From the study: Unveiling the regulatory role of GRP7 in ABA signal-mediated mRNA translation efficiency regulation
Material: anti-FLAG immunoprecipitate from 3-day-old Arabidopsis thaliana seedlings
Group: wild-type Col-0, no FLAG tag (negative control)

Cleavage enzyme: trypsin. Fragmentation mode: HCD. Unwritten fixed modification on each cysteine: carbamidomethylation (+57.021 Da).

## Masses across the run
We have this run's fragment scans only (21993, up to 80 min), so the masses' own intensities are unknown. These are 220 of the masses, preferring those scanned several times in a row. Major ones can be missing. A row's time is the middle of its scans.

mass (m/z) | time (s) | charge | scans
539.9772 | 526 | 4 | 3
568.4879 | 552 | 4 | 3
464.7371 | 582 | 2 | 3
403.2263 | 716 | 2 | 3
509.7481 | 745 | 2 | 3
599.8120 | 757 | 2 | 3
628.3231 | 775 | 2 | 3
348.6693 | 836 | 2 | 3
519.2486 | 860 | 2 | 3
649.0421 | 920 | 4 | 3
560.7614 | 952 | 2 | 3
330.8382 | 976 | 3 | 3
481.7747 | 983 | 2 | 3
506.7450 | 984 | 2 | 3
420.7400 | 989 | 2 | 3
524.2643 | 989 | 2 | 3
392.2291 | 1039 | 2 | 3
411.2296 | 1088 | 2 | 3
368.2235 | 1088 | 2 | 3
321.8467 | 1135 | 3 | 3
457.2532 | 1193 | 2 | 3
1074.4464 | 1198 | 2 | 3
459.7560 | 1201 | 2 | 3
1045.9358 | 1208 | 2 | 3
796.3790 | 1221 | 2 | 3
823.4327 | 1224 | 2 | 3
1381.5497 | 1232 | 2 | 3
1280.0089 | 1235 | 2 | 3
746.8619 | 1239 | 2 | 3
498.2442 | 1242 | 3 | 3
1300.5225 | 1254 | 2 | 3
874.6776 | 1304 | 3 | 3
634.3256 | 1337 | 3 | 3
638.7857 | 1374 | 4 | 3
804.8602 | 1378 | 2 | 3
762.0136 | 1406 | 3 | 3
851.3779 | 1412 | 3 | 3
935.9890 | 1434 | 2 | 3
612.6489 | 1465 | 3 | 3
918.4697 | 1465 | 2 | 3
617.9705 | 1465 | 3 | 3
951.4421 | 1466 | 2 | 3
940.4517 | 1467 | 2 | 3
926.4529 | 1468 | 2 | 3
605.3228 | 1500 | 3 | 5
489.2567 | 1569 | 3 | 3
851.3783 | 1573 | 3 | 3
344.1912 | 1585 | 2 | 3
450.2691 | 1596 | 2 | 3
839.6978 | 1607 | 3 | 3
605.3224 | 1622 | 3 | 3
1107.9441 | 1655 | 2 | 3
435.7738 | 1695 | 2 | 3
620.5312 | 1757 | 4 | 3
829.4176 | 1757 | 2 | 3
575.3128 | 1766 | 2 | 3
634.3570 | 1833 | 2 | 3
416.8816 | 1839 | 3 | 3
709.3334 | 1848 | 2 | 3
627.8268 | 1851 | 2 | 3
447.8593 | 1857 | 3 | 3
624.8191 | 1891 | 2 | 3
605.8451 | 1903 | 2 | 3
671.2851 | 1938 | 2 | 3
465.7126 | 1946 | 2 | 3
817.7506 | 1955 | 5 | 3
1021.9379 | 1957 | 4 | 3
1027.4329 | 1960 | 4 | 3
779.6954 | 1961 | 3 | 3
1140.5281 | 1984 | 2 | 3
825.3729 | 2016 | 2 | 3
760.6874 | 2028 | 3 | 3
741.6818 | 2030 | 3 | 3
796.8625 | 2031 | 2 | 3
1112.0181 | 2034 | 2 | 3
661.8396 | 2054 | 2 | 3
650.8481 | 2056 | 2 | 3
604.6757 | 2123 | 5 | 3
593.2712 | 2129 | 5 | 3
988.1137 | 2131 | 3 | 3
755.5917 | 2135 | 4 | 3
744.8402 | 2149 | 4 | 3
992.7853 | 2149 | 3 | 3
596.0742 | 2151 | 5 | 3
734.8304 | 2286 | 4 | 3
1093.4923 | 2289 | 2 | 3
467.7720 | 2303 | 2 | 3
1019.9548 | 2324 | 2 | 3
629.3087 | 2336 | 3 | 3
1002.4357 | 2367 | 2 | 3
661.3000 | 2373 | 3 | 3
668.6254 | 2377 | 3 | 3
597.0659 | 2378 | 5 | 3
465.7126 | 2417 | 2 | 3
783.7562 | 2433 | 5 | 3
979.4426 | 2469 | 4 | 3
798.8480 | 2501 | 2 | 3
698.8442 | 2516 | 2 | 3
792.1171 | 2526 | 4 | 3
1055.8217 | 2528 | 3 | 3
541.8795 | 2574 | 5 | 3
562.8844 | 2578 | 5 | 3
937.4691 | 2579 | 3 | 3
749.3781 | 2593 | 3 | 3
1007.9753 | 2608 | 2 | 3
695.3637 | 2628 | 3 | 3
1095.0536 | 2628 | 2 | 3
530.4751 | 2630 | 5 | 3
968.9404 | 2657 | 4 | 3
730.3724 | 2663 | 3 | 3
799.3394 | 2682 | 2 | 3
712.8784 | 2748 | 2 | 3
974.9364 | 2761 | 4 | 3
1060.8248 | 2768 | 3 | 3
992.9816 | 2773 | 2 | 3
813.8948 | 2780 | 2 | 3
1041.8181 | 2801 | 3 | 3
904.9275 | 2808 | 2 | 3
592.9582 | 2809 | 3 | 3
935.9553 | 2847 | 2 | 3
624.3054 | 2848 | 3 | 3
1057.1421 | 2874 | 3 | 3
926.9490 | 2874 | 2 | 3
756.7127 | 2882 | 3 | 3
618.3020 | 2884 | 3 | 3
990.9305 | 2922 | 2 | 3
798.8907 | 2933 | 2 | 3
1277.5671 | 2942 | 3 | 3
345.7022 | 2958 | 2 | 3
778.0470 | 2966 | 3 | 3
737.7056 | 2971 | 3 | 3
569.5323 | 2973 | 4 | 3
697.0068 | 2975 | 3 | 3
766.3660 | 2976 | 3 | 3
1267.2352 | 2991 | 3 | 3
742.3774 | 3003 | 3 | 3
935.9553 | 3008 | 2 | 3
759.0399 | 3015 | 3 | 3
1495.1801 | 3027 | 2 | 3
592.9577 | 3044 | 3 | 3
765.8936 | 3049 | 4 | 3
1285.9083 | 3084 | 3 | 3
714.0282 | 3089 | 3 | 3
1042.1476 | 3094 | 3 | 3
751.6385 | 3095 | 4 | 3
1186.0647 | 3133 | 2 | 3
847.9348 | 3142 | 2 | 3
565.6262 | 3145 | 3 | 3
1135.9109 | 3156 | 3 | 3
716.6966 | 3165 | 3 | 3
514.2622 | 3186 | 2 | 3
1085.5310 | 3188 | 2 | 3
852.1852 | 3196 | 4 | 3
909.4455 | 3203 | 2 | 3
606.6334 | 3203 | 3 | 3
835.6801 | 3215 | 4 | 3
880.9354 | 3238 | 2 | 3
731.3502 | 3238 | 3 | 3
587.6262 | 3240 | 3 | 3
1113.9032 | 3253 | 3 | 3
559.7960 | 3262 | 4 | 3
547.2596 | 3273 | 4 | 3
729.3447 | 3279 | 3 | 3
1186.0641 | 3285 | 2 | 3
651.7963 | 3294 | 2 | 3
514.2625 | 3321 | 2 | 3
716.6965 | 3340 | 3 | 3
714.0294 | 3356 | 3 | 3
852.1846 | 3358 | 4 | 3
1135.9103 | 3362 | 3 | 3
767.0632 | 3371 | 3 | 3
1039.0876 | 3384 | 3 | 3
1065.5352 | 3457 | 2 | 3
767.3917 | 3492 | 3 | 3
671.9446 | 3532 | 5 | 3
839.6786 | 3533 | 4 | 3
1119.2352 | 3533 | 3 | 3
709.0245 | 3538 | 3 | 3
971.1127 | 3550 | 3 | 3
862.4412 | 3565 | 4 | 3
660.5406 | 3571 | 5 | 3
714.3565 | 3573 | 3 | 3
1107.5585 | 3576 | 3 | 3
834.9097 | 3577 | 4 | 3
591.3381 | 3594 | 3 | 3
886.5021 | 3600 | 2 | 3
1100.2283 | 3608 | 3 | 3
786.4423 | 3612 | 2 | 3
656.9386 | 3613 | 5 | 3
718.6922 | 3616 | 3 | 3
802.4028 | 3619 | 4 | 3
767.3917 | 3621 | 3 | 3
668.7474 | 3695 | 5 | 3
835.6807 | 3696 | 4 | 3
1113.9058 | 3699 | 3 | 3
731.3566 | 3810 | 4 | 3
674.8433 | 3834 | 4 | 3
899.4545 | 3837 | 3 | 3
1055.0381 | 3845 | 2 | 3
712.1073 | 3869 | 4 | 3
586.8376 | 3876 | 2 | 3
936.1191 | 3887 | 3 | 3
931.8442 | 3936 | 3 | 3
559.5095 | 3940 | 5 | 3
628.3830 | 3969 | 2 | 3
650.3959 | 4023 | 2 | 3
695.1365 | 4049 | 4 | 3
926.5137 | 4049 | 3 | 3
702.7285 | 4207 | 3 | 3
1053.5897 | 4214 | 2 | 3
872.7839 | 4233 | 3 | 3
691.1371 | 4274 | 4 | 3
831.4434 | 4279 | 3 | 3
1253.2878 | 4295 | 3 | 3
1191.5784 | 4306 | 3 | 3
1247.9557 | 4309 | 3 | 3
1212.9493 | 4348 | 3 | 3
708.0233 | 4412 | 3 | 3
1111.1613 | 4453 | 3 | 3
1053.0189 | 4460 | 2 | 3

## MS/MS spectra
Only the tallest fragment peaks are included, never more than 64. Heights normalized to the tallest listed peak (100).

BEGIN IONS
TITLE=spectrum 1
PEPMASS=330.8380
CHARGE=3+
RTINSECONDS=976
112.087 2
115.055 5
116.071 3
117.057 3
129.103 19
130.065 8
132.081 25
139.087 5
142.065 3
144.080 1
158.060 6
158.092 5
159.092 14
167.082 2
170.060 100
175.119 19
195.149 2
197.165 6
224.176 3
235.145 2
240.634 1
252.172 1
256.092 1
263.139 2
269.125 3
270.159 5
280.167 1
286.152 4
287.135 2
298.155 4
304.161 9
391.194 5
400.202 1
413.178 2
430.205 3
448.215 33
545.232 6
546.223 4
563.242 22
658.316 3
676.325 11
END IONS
Match: WKIDGSER
Estimated confidence: firm, 99%
Explained peaks: 175.119 (y1); 304.161 (y2); 391.194 (y3); 448.215 (y4); 563.242 (y5); 676.325 (y6); 158.092 (b2^2); 286.152 (y2-H2O); 287.135 (y2-NH3); 430.205 (y4-H2O); 545.232 (y5-H2O); 658.316 (y6-H2O); 298.155 (b2-NH3); 112.087 (imm R-NH3); 159.092 (imm W)

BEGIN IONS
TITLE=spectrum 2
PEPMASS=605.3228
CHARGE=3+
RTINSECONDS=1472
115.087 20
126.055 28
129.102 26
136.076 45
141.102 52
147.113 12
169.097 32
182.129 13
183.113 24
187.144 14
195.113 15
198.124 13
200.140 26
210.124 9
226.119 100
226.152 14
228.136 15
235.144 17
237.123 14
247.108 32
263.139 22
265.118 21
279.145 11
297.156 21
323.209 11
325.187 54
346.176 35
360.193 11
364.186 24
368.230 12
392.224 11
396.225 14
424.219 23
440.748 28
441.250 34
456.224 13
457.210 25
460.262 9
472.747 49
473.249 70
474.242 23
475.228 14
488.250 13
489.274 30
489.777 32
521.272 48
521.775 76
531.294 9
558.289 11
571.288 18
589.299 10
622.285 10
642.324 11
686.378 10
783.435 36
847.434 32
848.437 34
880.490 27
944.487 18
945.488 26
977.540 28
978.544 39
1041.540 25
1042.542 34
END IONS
Match: APQVYTIPPPKEQM[+15.9949]AK
Estimated confidence: firm, 99%
Explained peaks: 147.113 (y1); 622.285 (y5); 847.434 (y7); 424.219 (y7^2); 944.487 (y8); 472.747 (y8^2); 1041.540 (y9); 521.272 (y9^2); 169.097 (b2); 297.156 (b3); 396.225 (b4); 129.102 (y1-H2O); 200.140 (y2-H2O); 558.289 (y5-CH4SO); 783.435 (y7-CH4SO); 392.224 (y7-CH4SO^2); 880.490 (y8-CH4SO); 440.748 (y8-CH4SO^2); 977.540 (y9-CH4SO); 489.274 (y9-CH4SO^2); 279.145 (b3-H2O); 642.324 (b6-H2O); 141.102 (a2); 368.230 (a4); 323.209 (int(PPK)); 325.187 (int(PQV)); 346.176 (int(VYT-H2O)); 364.186 (int(VYT)); 488.250 (int(PQVY)); 589.299 (int(PQVYT)); 136.076 (imm Y); 489.777 (y9-CH4SO^2 isotope); 848.437 (y7 isotope)

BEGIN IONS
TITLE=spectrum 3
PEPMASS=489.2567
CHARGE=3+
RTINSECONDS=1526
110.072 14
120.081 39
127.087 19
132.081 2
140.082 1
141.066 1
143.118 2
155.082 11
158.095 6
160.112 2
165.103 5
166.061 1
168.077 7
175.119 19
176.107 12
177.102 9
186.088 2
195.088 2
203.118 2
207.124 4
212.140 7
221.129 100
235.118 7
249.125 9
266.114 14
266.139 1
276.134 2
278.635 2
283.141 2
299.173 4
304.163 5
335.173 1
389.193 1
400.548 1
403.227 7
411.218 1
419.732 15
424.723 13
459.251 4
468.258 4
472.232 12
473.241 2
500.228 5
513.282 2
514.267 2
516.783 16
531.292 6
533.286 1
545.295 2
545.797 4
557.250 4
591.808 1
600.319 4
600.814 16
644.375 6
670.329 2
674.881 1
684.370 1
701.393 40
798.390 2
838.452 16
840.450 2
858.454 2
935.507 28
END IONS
Match: TFQGPPHGIQVER
Estimated confidence: firm, 99%
Source protein: Ribulose bisphosphate carboxylase large chain (rbcL, O03042)
Explained peaks: 175.119 (y1); 304.163 (y2); 403.227 (y3); 531.292 (y4); 644.375 (y5); 701.393 (y6); 838.452 (y7); 419.732 (y7^2); 935.507 (y8); 468.258 (y8^2); 516.783 (y9^2); 545.295 (y10^2); 249.125 (b2); 158.095 (y1-NH3); 513.282 (y4-H2O); 514.267 (y4-NH3); 684.370 (y6-NH3); 411.218 (y7-NH3^2); 459.251 (y8-H2O^2); 600.319 (y11-H2O^2); 600.814 (y11-NH3^2); 221.129 (a2); 127.087 (int(GP-CO)); 155.082 (int(GP)); 186.088 (int(QG)); 195.088 (int(HG)); 207.124 (int(PH-CO)); 235.118 (int(PH)); 276.134 (int(FQ)); 283.141 (int(QGP)); 299.173 (int(GIQ)); 389.193 (int(GPPH)); 533.286 (int(PHGIQ)); 110.072 (imm H); 120.081 (imm F)

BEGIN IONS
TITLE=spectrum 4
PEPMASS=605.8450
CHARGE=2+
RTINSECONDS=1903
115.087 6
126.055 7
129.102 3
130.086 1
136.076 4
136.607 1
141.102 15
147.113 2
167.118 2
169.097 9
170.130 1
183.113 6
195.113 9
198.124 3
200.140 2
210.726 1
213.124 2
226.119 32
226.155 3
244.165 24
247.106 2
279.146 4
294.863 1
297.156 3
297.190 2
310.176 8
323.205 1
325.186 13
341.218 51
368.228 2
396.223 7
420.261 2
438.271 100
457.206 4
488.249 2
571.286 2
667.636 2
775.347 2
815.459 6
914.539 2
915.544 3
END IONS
Against scan 2, the neutral mass is about 603.27 Da lighter. The peaks in common include scan 2's b2, b3, b4 and y1. Shifted by that mass: that scan's y7 to 244.165 (y2 here), y8 to 341.218 (y3 here), y9 to 438.271 (y4 here).
Match: APQVYTIPPPK
Estimated confidence: firm, 99%
Explained peaks: 147.113 (y1); 244.165 (y2); 341.218 (y3); 438.271 (y4); 815.459 (y7); 914.539 (y8); 169.097 (b2); 297.156 (b3); 396.223 (b4); 129.102 (y1-H2O); 130.086 (y1-NH3); 226.155 (y2-H2O); 323.205 (y3-H2O); 420.261 (y4-H2O); 279.146 (b3-H2O); 141.102 (a2); 368.228 (a4); 167.118 (int(PP-CO)); 195.113 (int(PP)); 198.124 (int(PQ-CO)); 226.119 (int(PQ)); 325.186 (int(PQV)); 488.249 (int(PQVY)); 136.076 (imm Y)

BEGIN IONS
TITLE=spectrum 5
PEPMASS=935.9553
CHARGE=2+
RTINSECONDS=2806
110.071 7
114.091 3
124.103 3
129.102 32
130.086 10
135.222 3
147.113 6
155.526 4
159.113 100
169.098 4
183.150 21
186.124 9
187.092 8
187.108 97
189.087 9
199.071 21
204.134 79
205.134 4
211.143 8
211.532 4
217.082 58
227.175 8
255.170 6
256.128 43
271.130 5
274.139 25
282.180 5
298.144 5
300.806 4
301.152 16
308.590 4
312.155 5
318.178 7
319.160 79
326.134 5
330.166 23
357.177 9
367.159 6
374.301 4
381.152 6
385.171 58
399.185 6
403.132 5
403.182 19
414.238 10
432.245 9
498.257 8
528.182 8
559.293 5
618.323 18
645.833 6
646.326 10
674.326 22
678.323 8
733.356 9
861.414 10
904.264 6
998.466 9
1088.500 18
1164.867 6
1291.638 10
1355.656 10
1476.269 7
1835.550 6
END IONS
Match: SVSELPIM[+15.9949]HQDWLN[+0.9840]GK
Estimated confidence: firm, 99%
Explained peaks: 147.113 (y1); 204.134 (y2); 319.160 (y3); 432.245 (y4); 618.323 (y5); 733.356 (y6); 861.414 (y7); 998.466 (y8); 678.323 (y11^2); 187.108 (b2); 274.139 (b3); 403.182 (b4); 129.102 (y1-H2O); 130.086 (y1-NH3); 186.124 (y2-H2O); 301.152 (y3-H2O); 1291.638 (y11-CH4SO); 646.326 (y11-CH4SO^2); 169.098 (b2-H2O); 256.128 (b3-H2O); 385.171 (b4-H2O); 498.257 (b5-H2O); 159.113 (a2); 183.150 (int(LP-CO)); 189.087 (int(SE-CO)); 199.071 (int(SE-H2O)); 211.143 (int(LP)); 217.082 (int(SE)); 312.155 (int(SEL-H2O)); 330.166 (int(SEL)); 381.152 (int(HQD)); 110.071 (imm H)

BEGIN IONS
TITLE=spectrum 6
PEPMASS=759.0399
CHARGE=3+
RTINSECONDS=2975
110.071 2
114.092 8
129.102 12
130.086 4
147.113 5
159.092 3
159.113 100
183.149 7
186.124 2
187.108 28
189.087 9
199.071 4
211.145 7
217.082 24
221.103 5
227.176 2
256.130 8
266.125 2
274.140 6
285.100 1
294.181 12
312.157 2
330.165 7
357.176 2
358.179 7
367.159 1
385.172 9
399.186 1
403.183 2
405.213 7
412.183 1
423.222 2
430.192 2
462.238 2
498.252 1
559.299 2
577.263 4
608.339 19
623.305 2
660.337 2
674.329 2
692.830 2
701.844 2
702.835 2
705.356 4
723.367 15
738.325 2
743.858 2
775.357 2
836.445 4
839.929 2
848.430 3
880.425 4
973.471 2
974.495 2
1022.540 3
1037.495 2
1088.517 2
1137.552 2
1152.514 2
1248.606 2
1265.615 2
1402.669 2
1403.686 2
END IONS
Relative to scan 5, the neutral mass is about 404.20 Da heavier. Recurring here: scan 5's b2, b3, b4 and y1. Shifted by that mass: scan 5's y2 to 608.339 (y5 here), y3 to 723.367 (y6 here), y4 to 836.445 (y7 here), y5 to 1022.540 (y8 here), y6 to 1137.552 (y9 here).
Match: SVSELPIM[+15.9949]HQDWLN[+0.9840]GKEFK
Estimated confidence: firm, 99%
Explained peaks: 147.113 (y1); 294.181 (y2); 423.222 (y3); 608.339 (y5); 723.367 (y6); 836.445 (y7); 1022.540 (y8); 1137.552 (y9); 1265.615 (y10); 1402.669 (y11); 701.844 (y11^2); 775.357 (y12^2); 880.425 (y14^2); 187.108 (b2); 274.140 (b3); 403.183 (b4); 129.102 (y1-H2O); 130.086 (y1-NH3); 405.213 (y3-H2O); 705.356 (y6-H2O); 692.830 (y11-H2O^2); 848.430 (y14-CH4SO^2); 256.130 (b3-H2O); 385.172 (b4-H2O); 498.252 (b5-H2O); 159.113 (a2); 183.149 (int(LP-CO)); 186.124 (int(GK)); 189.087 (int(SE-CO)); 199.071 (int(SE-H2O)); 211.145 (int(LP)); 217.082 (int(SE)); 266.125 (int(HQ)); 285.100 (int(M[+15.9949]H)); 312.157 (int(SEL-H2O)); 330.165 (int(SEL)); 358.179 (int(PIM[+15.9949])); 430.192 (int(N[+0.9840]GKE)); 738.325 (int(PIM[+15.9949]HQD)); 110.071 (imm H); 159.092 (imm W)

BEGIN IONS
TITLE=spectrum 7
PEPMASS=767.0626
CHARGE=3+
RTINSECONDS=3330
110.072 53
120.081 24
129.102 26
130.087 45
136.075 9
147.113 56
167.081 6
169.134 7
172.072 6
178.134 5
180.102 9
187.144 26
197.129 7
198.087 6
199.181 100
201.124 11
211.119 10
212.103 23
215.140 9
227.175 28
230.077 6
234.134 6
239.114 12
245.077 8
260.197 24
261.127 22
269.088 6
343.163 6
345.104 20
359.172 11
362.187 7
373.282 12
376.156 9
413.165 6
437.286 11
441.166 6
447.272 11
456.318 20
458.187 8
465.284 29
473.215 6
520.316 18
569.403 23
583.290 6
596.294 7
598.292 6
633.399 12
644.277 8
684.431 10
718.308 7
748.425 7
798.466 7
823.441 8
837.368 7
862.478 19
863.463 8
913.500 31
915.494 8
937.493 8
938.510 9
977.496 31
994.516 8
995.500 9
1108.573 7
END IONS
Match: IITHPNFNGNTLDNDIM[+15.9949]LIK
Estimated confidence: firm, 99%
Source protein: Trypsin (P00761, Sus scrofa), a common contaminant
Explained peaks: 147.113 (y1); 260.197 (y2); 373.282 (y3); 187.144 (y3^2); 520.316 (y4); 633.399 (y5); 748.425 (y6); 862.478 (y7); 977.496 (y8); 227.175 (b2); 465.284 (b4); 823.441 (b7); 937.493 (b8); 994.516 (b9); 129.102 (y1-H2O); 130.087 (y1-NH3); 456.318 (y4-CH4SO); 569.403 (y5-CH4SO); 684.431 (y6-CH4SO); 913.500 (y8-CH4SO); 447.272 (b4-H2O); 596.294 (b11-H2O^2); 199.181 (a2); 437.286 (a4); 172.072 (int(NG)); 197.129 (int(IT-H2O)); 211.119 (int(TH-CO)); 212.103 (int(PN)); 215.140 (int(IT)); 230.077 (int(DN)); 239.114 (int(TH)); 261.127 (int(IM[+15.9949])); 343.163 (int(LDN)); 345.104 (int(DND)); 359.172 (int(PNF)); 376.156 (int(DIM[+15.9949])); 458.187 (int(LDND)); 473.215 (int(PNFN)); 644.277 (int(PNFNGN)); 110.072 (imm H); 120.081 (imm F)

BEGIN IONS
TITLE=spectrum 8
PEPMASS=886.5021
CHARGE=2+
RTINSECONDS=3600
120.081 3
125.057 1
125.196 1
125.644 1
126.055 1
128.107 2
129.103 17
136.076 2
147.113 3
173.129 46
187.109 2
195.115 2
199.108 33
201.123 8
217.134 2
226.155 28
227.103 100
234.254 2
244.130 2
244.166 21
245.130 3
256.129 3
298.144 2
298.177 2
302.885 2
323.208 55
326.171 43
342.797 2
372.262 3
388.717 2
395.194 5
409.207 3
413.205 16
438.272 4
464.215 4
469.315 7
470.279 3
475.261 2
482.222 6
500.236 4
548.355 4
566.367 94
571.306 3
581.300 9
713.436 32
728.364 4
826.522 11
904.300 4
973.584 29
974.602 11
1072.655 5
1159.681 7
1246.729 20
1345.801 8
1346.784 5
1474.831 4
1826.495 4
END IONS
Match: TVPEVSSVFIFPPKPK
Estimated confidence: firm, 99%
Explained peaks: 147.113 (y1); 244.166 (y2); 372.262 (y3); 469.315 (y4); 566.367 (y5); 713.436 (y6); 826.522 (y7); 973.584 (y8); 1072.655 (y9); 1159.681 (y10); 1246.729 (y11); 1345.801 (y12); 1474.831 (y13); 201.123 (b2); 298.177 (b3); 129.103 (y1-H2O); 226.155 (y2-H2O); 409.207 (b4-H2O); 173.129 (a2); 187.109 (int(VS)); 195.115 (int(PP)); 199.108 (int(PE-CO)); 217.134 (int(FP-CO)); 227.103 (int(PE)); 245.130 (int(FP)); 323.208 (int(PPK)); 326.171 (int(VPE)); 413.205 (int(PEVS)); 470.279 (int(FPPK)); 500.236 (int(PEVSS)); 120.081 (imm F)

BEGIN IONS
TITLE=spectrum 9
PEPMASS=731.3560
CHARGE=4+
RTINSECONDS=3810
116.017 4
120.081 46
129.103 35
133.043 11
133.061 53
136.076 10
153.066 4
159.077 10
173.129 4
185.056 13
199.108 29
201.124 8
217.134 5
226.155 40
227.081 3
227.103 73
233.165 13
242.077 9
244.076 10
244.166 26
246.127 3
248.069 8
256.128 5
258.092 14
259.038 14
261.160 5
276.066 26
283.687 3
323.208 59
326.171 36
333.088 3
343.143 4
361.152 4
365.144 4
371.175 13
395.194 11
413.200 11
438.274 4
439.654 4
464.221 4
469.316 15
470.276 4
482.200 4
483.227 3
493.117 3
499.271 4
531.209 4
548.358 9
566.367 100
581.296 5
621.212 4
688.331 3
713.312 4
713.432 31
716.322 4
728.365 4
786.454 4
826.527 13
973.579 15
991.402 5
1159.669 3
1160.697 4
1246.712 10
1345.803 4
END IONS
Relative to scan 8, this peptide measures about 1150.41 Da heavier. Shared peaks include that scan's y4, y5, y6, y7, y8, y10, y11 and y12.
Match: DCGCKPCICTVPEVSSVFIFPPKPK
Estimated confidence: firm, 99%
Explained peaks: 244.166 (y2); 469.316 (y4); 566.367 (y5); 283.687 (y5^2); 713.432 (y6); 826.527 (y7); 973.579 (y8); 1159.669 (y10); 1246.712 (y11); 1345.803 (y12); 786.454 (y14^2); 276.066 (b2); 333.088 (b3); 493.117 (b4); 621.212 (b5); 439.654 (b7^2); 129.103 (y1-H2O); 226.155 (y2-H2O); 248.069 (a2); 323.208 (int(PPK)); 326.171 (int(VPE)); 343.143 (int(CTV-H2O)); 361.152 (int(CTV)); 371.175 (int(PCI)); 413.200 (int(PEVS)); 470.276 (int(FPPK)); 499.271 (int(KPCI)); 531.209 (int(PCIC)); 120.081 (imm F); 133.043 (imm C(cam))

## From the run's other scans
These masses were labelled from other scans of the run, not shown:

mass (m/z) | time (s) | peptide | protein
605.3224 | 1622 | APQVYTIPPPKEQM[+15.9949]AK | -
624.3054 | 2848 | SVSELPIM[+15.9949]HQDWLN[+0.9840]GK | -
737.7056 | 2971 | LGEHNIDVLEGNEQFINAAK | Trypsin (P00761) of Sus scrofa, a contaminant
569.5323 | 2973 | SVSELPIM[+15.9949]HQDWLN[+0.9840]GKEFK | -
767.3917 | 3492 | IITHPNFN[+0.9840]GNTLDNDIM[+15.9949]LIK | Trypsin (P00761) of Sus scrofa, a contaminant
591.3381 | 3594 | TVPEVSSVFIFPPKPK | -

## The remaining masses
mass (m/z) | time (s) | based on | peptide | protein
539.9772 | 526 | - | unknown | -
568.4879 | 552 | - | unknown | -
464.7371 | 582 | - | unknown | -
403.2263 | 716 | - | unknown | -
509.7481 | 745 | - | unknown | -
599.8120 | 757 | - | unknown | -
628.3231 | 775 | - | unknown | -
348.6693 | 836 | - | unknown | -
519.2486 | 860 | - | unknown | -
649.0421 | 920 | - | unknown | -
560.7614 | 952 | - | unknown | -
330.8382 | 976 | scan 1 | WKIDGSER | -
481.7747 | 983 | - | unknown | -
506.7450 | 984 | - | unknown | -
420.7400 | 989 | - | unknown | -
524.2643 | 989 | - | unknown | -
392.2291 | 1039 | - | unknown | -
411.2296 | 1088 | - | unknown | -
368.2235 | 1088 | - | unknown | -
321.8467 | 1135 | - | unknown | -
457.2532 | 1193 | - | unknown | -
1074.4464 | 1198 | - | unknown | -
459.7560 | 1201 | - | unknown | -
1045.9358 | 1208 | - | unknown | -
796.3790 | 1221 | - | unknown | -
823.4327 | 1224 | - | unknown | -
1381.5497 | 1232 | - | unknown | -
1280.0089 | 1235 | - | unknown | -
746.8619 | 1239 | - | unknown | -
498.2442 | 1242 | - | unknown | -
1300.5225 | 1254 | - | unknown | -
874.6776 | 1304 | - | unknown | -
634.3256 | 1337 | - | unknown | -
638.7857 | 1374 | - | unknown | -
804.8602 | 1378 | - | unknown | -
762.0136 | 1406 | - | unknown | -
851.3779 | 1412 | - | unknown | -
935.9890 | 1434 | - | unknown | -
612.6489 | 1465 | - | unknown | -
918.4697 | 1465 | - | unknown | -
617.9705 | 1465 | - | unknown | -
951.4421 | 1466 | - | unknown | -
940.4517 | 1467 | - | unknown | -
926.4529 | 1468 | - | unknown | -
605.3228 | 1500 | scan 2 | APQVYTIPPPKEQM[+15.9949]AK | -
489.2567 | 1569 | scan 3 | TFQGPPHGIQVER | rbcL
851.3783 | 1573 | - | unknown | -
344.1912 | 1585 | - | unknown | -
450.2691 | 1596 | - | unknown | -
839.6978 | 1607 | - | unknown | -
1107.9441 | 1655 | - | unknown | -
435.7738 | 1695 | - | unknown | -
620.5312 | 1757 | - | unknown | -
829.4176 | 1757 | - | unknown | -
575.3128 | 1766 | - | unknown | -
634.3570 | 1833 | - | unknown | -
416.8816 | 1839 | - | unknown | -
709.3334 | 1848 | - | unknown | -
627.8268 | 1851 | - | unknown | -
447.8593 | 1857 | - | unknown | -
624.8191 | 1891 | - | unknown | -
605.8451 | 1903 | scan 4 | APQVYTIPPPK | -
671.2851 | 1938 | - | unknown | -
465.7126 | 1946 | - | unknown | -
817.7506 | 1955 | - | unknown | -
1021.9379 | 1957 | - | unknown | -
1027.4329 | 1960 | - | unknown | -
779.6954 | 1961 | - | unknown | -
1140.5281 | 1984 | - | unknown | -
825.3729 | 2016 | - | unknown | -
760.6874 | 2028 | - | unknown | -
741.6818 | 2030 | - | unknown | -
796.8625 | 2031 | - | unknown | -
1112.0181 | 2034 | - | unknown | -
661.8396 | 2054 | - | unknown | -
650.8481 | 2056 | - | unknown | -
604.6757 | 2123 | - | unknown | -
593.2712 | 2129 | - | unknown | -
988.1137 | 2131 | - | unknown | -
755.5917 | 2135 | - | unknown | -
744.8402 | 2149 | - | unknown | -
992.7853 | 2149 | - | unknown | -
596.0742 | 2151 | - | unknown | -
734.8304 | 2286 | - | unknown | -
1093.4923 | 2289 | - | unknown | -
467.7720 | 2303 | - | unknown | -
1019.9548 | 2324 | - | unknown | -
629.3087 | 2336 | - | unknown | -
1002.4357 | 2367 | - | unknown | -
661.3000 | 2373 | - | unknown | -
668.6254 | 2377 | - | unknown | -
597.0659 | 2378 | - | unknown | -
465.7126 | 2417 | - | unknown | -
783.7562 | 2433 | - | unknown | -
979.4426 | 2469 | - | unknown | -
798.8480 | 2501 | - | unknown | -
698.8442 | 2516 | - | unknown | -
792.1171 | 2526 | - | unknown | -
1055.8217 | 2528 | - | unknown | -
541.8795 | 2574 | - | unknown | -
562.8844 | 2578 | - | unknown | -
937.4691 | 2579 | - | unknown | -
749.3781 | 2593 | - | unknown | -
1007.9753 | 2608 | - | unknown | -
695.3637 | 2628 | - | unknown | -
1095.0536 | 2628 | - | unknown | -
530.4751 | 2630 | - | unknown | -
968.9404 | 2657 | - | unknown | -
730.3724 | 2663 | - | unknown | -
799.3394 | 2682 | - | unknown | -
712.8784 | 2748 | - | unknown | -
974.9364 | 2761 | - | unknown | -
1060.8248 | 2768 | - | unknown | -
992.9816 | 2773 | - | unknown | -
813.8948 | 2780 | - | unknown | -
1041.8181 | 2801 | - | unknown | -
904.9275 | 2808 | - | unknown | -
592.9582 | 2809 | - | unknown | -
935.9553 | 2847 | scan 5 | SVSELPIM[+15.9949]HQDWLN[+0.9840]GK | -
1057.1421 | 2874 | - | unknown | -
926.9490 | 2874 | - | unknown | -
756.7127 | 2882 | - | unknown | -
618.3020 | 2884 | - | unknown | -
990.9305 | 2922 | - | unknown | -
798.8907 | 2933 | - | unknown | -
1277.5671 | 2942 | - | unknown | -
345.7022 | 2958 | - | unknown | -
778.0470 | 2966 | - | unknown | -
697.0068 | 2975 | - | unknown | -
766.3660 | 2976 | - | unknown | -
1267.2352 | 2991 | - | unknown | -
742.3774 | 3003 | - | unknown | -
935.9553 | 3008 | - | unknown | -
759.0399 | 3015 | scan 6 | SVSELPIM[+15.9949]HQDWLN[+0.9840]GKEFK | -
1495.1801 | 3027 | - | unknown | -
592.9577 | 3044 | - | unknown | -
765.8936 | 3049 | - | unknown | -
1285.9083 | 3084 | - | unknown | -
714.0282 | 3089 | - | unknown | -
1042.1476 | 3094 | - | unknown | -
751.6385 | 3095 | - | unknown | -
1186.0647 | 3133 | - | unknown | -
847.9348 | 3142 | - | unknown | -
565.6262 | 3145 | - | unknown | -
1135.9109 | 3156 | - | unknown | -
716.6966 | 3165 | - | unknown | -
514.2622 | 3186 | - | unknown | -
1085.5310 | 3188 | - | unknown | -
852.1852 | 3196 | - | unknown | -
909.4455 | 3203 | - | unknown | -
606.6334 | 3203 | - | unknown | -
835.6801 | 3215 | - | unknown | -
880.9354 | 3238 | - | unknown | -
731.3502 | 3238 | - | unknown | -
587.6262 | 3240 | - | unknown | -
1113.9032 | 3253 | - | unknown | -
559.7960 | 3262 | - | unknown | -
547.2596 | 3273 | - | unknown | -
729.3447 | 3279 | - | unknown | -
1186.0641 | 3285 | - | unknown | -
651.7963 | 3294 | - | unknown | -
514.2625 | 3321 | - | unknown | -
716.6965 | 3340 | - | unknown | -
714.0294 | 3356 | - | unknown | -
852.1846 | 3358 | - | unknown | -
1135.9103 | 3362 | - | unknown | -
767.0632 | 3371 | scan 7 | IITHPNFNGNTLDNDIM[+15.9949]LIK | Trypsin (P00761) of Sus scrofa, a contaminant
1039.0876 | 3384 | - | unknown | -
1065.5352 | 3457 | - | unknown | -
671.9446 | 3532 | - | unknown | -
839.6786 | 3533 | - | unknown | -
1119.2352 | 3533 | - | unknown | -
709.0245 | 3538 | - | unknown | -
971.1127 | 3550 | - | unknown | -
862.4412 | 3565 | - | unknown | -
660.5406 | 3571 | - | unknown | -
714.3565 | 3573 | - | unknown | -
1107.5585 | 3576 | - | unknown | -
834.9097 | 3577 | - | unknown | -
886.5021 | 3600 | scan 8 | TVPEVSSVFIFPPKPK | -
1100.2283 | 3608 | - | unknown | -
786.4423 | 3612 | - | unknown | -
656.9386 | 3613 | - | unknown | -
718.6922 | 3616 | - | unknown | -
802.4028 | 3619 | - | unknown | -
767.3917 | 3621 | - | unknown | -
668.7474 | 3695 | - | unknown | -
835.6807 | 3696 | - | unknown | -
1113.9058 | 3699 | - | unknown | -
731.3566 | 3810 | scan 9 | DCGCKPCICTVPEVSSVFIFPPKPK | -
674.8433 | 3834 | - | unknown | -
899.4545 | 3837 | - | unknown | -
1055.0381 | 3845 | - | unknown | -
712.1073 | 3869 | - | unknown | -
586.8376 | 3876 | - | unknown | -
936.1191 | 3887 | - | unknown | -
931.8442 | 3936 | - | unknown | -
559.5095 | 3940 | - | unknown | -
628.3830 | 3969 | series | likely an ethoxylated polymer, one of a series with steps of C2H4O | -
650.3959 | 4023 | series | likely an ethoxylated polymer, one of a series with steps of C2H4O | -
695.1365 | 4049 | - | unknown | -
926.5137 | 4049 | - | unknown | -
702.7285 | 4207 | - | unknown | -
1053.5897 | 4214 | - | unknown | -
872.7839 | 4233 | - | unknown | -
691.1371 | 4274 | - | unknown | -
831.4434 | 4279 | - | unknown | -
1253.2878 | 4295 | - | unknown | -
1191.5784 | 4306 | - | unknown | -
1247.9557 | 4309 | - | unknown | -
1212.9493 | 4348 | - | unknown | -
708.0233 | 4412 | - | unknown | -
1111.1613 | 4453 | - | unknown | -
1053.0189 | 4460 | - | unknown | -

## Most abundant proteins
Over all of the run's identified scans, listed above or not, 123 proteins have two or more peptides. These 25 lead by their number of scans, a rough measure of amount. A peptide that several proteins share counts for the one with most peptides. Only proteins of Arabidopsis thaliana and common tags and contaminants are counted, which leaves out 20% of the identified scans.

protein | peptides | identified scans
Ribulose bisphosphate carboxylase large chain (rbcL, O03042) | 27 | 58
Keratin, type II cytoskeletal 1 (KRT1, P04264, Homo sapiens), a common contaminant | 28 | 40
Keratin, type II cytoskeletal 2 epidermal (KRT2, P35908, Homo sapiens), a common contaminant | 28 | 34
Keratin, type I cytoskeletal 10 (KRT10, P13645, Homo sapiens), a common contaminant | 21 | 24
Trypsin (P00761, Sus scrofa), a common contaminant | 9 | 22
Heat shock 70 kDa protein 1 (HSP70-1, P22953) | 14 | 20
Keratin, type I cytoskeletal 9 (KRT9, P35527, Homo sapiens), a common contaminant | 16 | 18
ATP synthase subunit beta, chloroplastic (atpB, P19366) | 14 | 18
Tubulin beta-8 chain (TUBB8, P29516) | 13 | 16
Actin-7 (ACT7, P53492) (or a close relative) | 11 | 14
Tubulin alpha-6 chain (TUBA6, P29511) (or a close relative) | 11 | 14
Chaperone protein ClpC1, chloroplastic (CLPC1, Q9FI56) | 11 | 13
Glyceraldehyde-3-phosphate dehydrogenase GAPA1, chloroplastic (GAPA1, P25856) (or a close relative) | 9 | 12
Hornerin (HRNR, Q86YZ3, Homo sapiens), a common contaminant | 8 | 12
Elongation factor 2 (LOS1, Q9ASR1) | 9 | 11
Keratin, type I cytoskeletal 14 (KRT14, P02533, Homo sapiens), a common contaminant | 9 | 11
ATP synthase subunit alpha, chloroplastic (atpA, P56757) | 8 | 11
Glycolate oxidase 1 (GLO1, Q9LRR9) | 6 | 11
Elongation factor 1-alpha 1 (A1, P0DH99) | 8 | 10
Keratin, type II cytoskeletal 5 (KRT5, P13647, Homo sapiens), a common contaminant | 8 | 9
Phosphoglycerate kinase 1, chloroplastic (PGK1, Q9LD57) | 7 | 8
Glyceraldehyde-3-phosphate dehydrogenase GAPB, chloroplastic (GAPB, P25857) | 7 | 8
Small ribosomal subunit protein eS30z/eS30y/eS30x (RPS30A, P49689) | 5 | 8
Keratin, type II cytoskeletal 6A (KRT6A, P02538, Homo sapiens), a common contaminant | 7 | 7
Heat shock protein 90-2 (HSP90-2, P55737) (or a close relative) | 6 | 7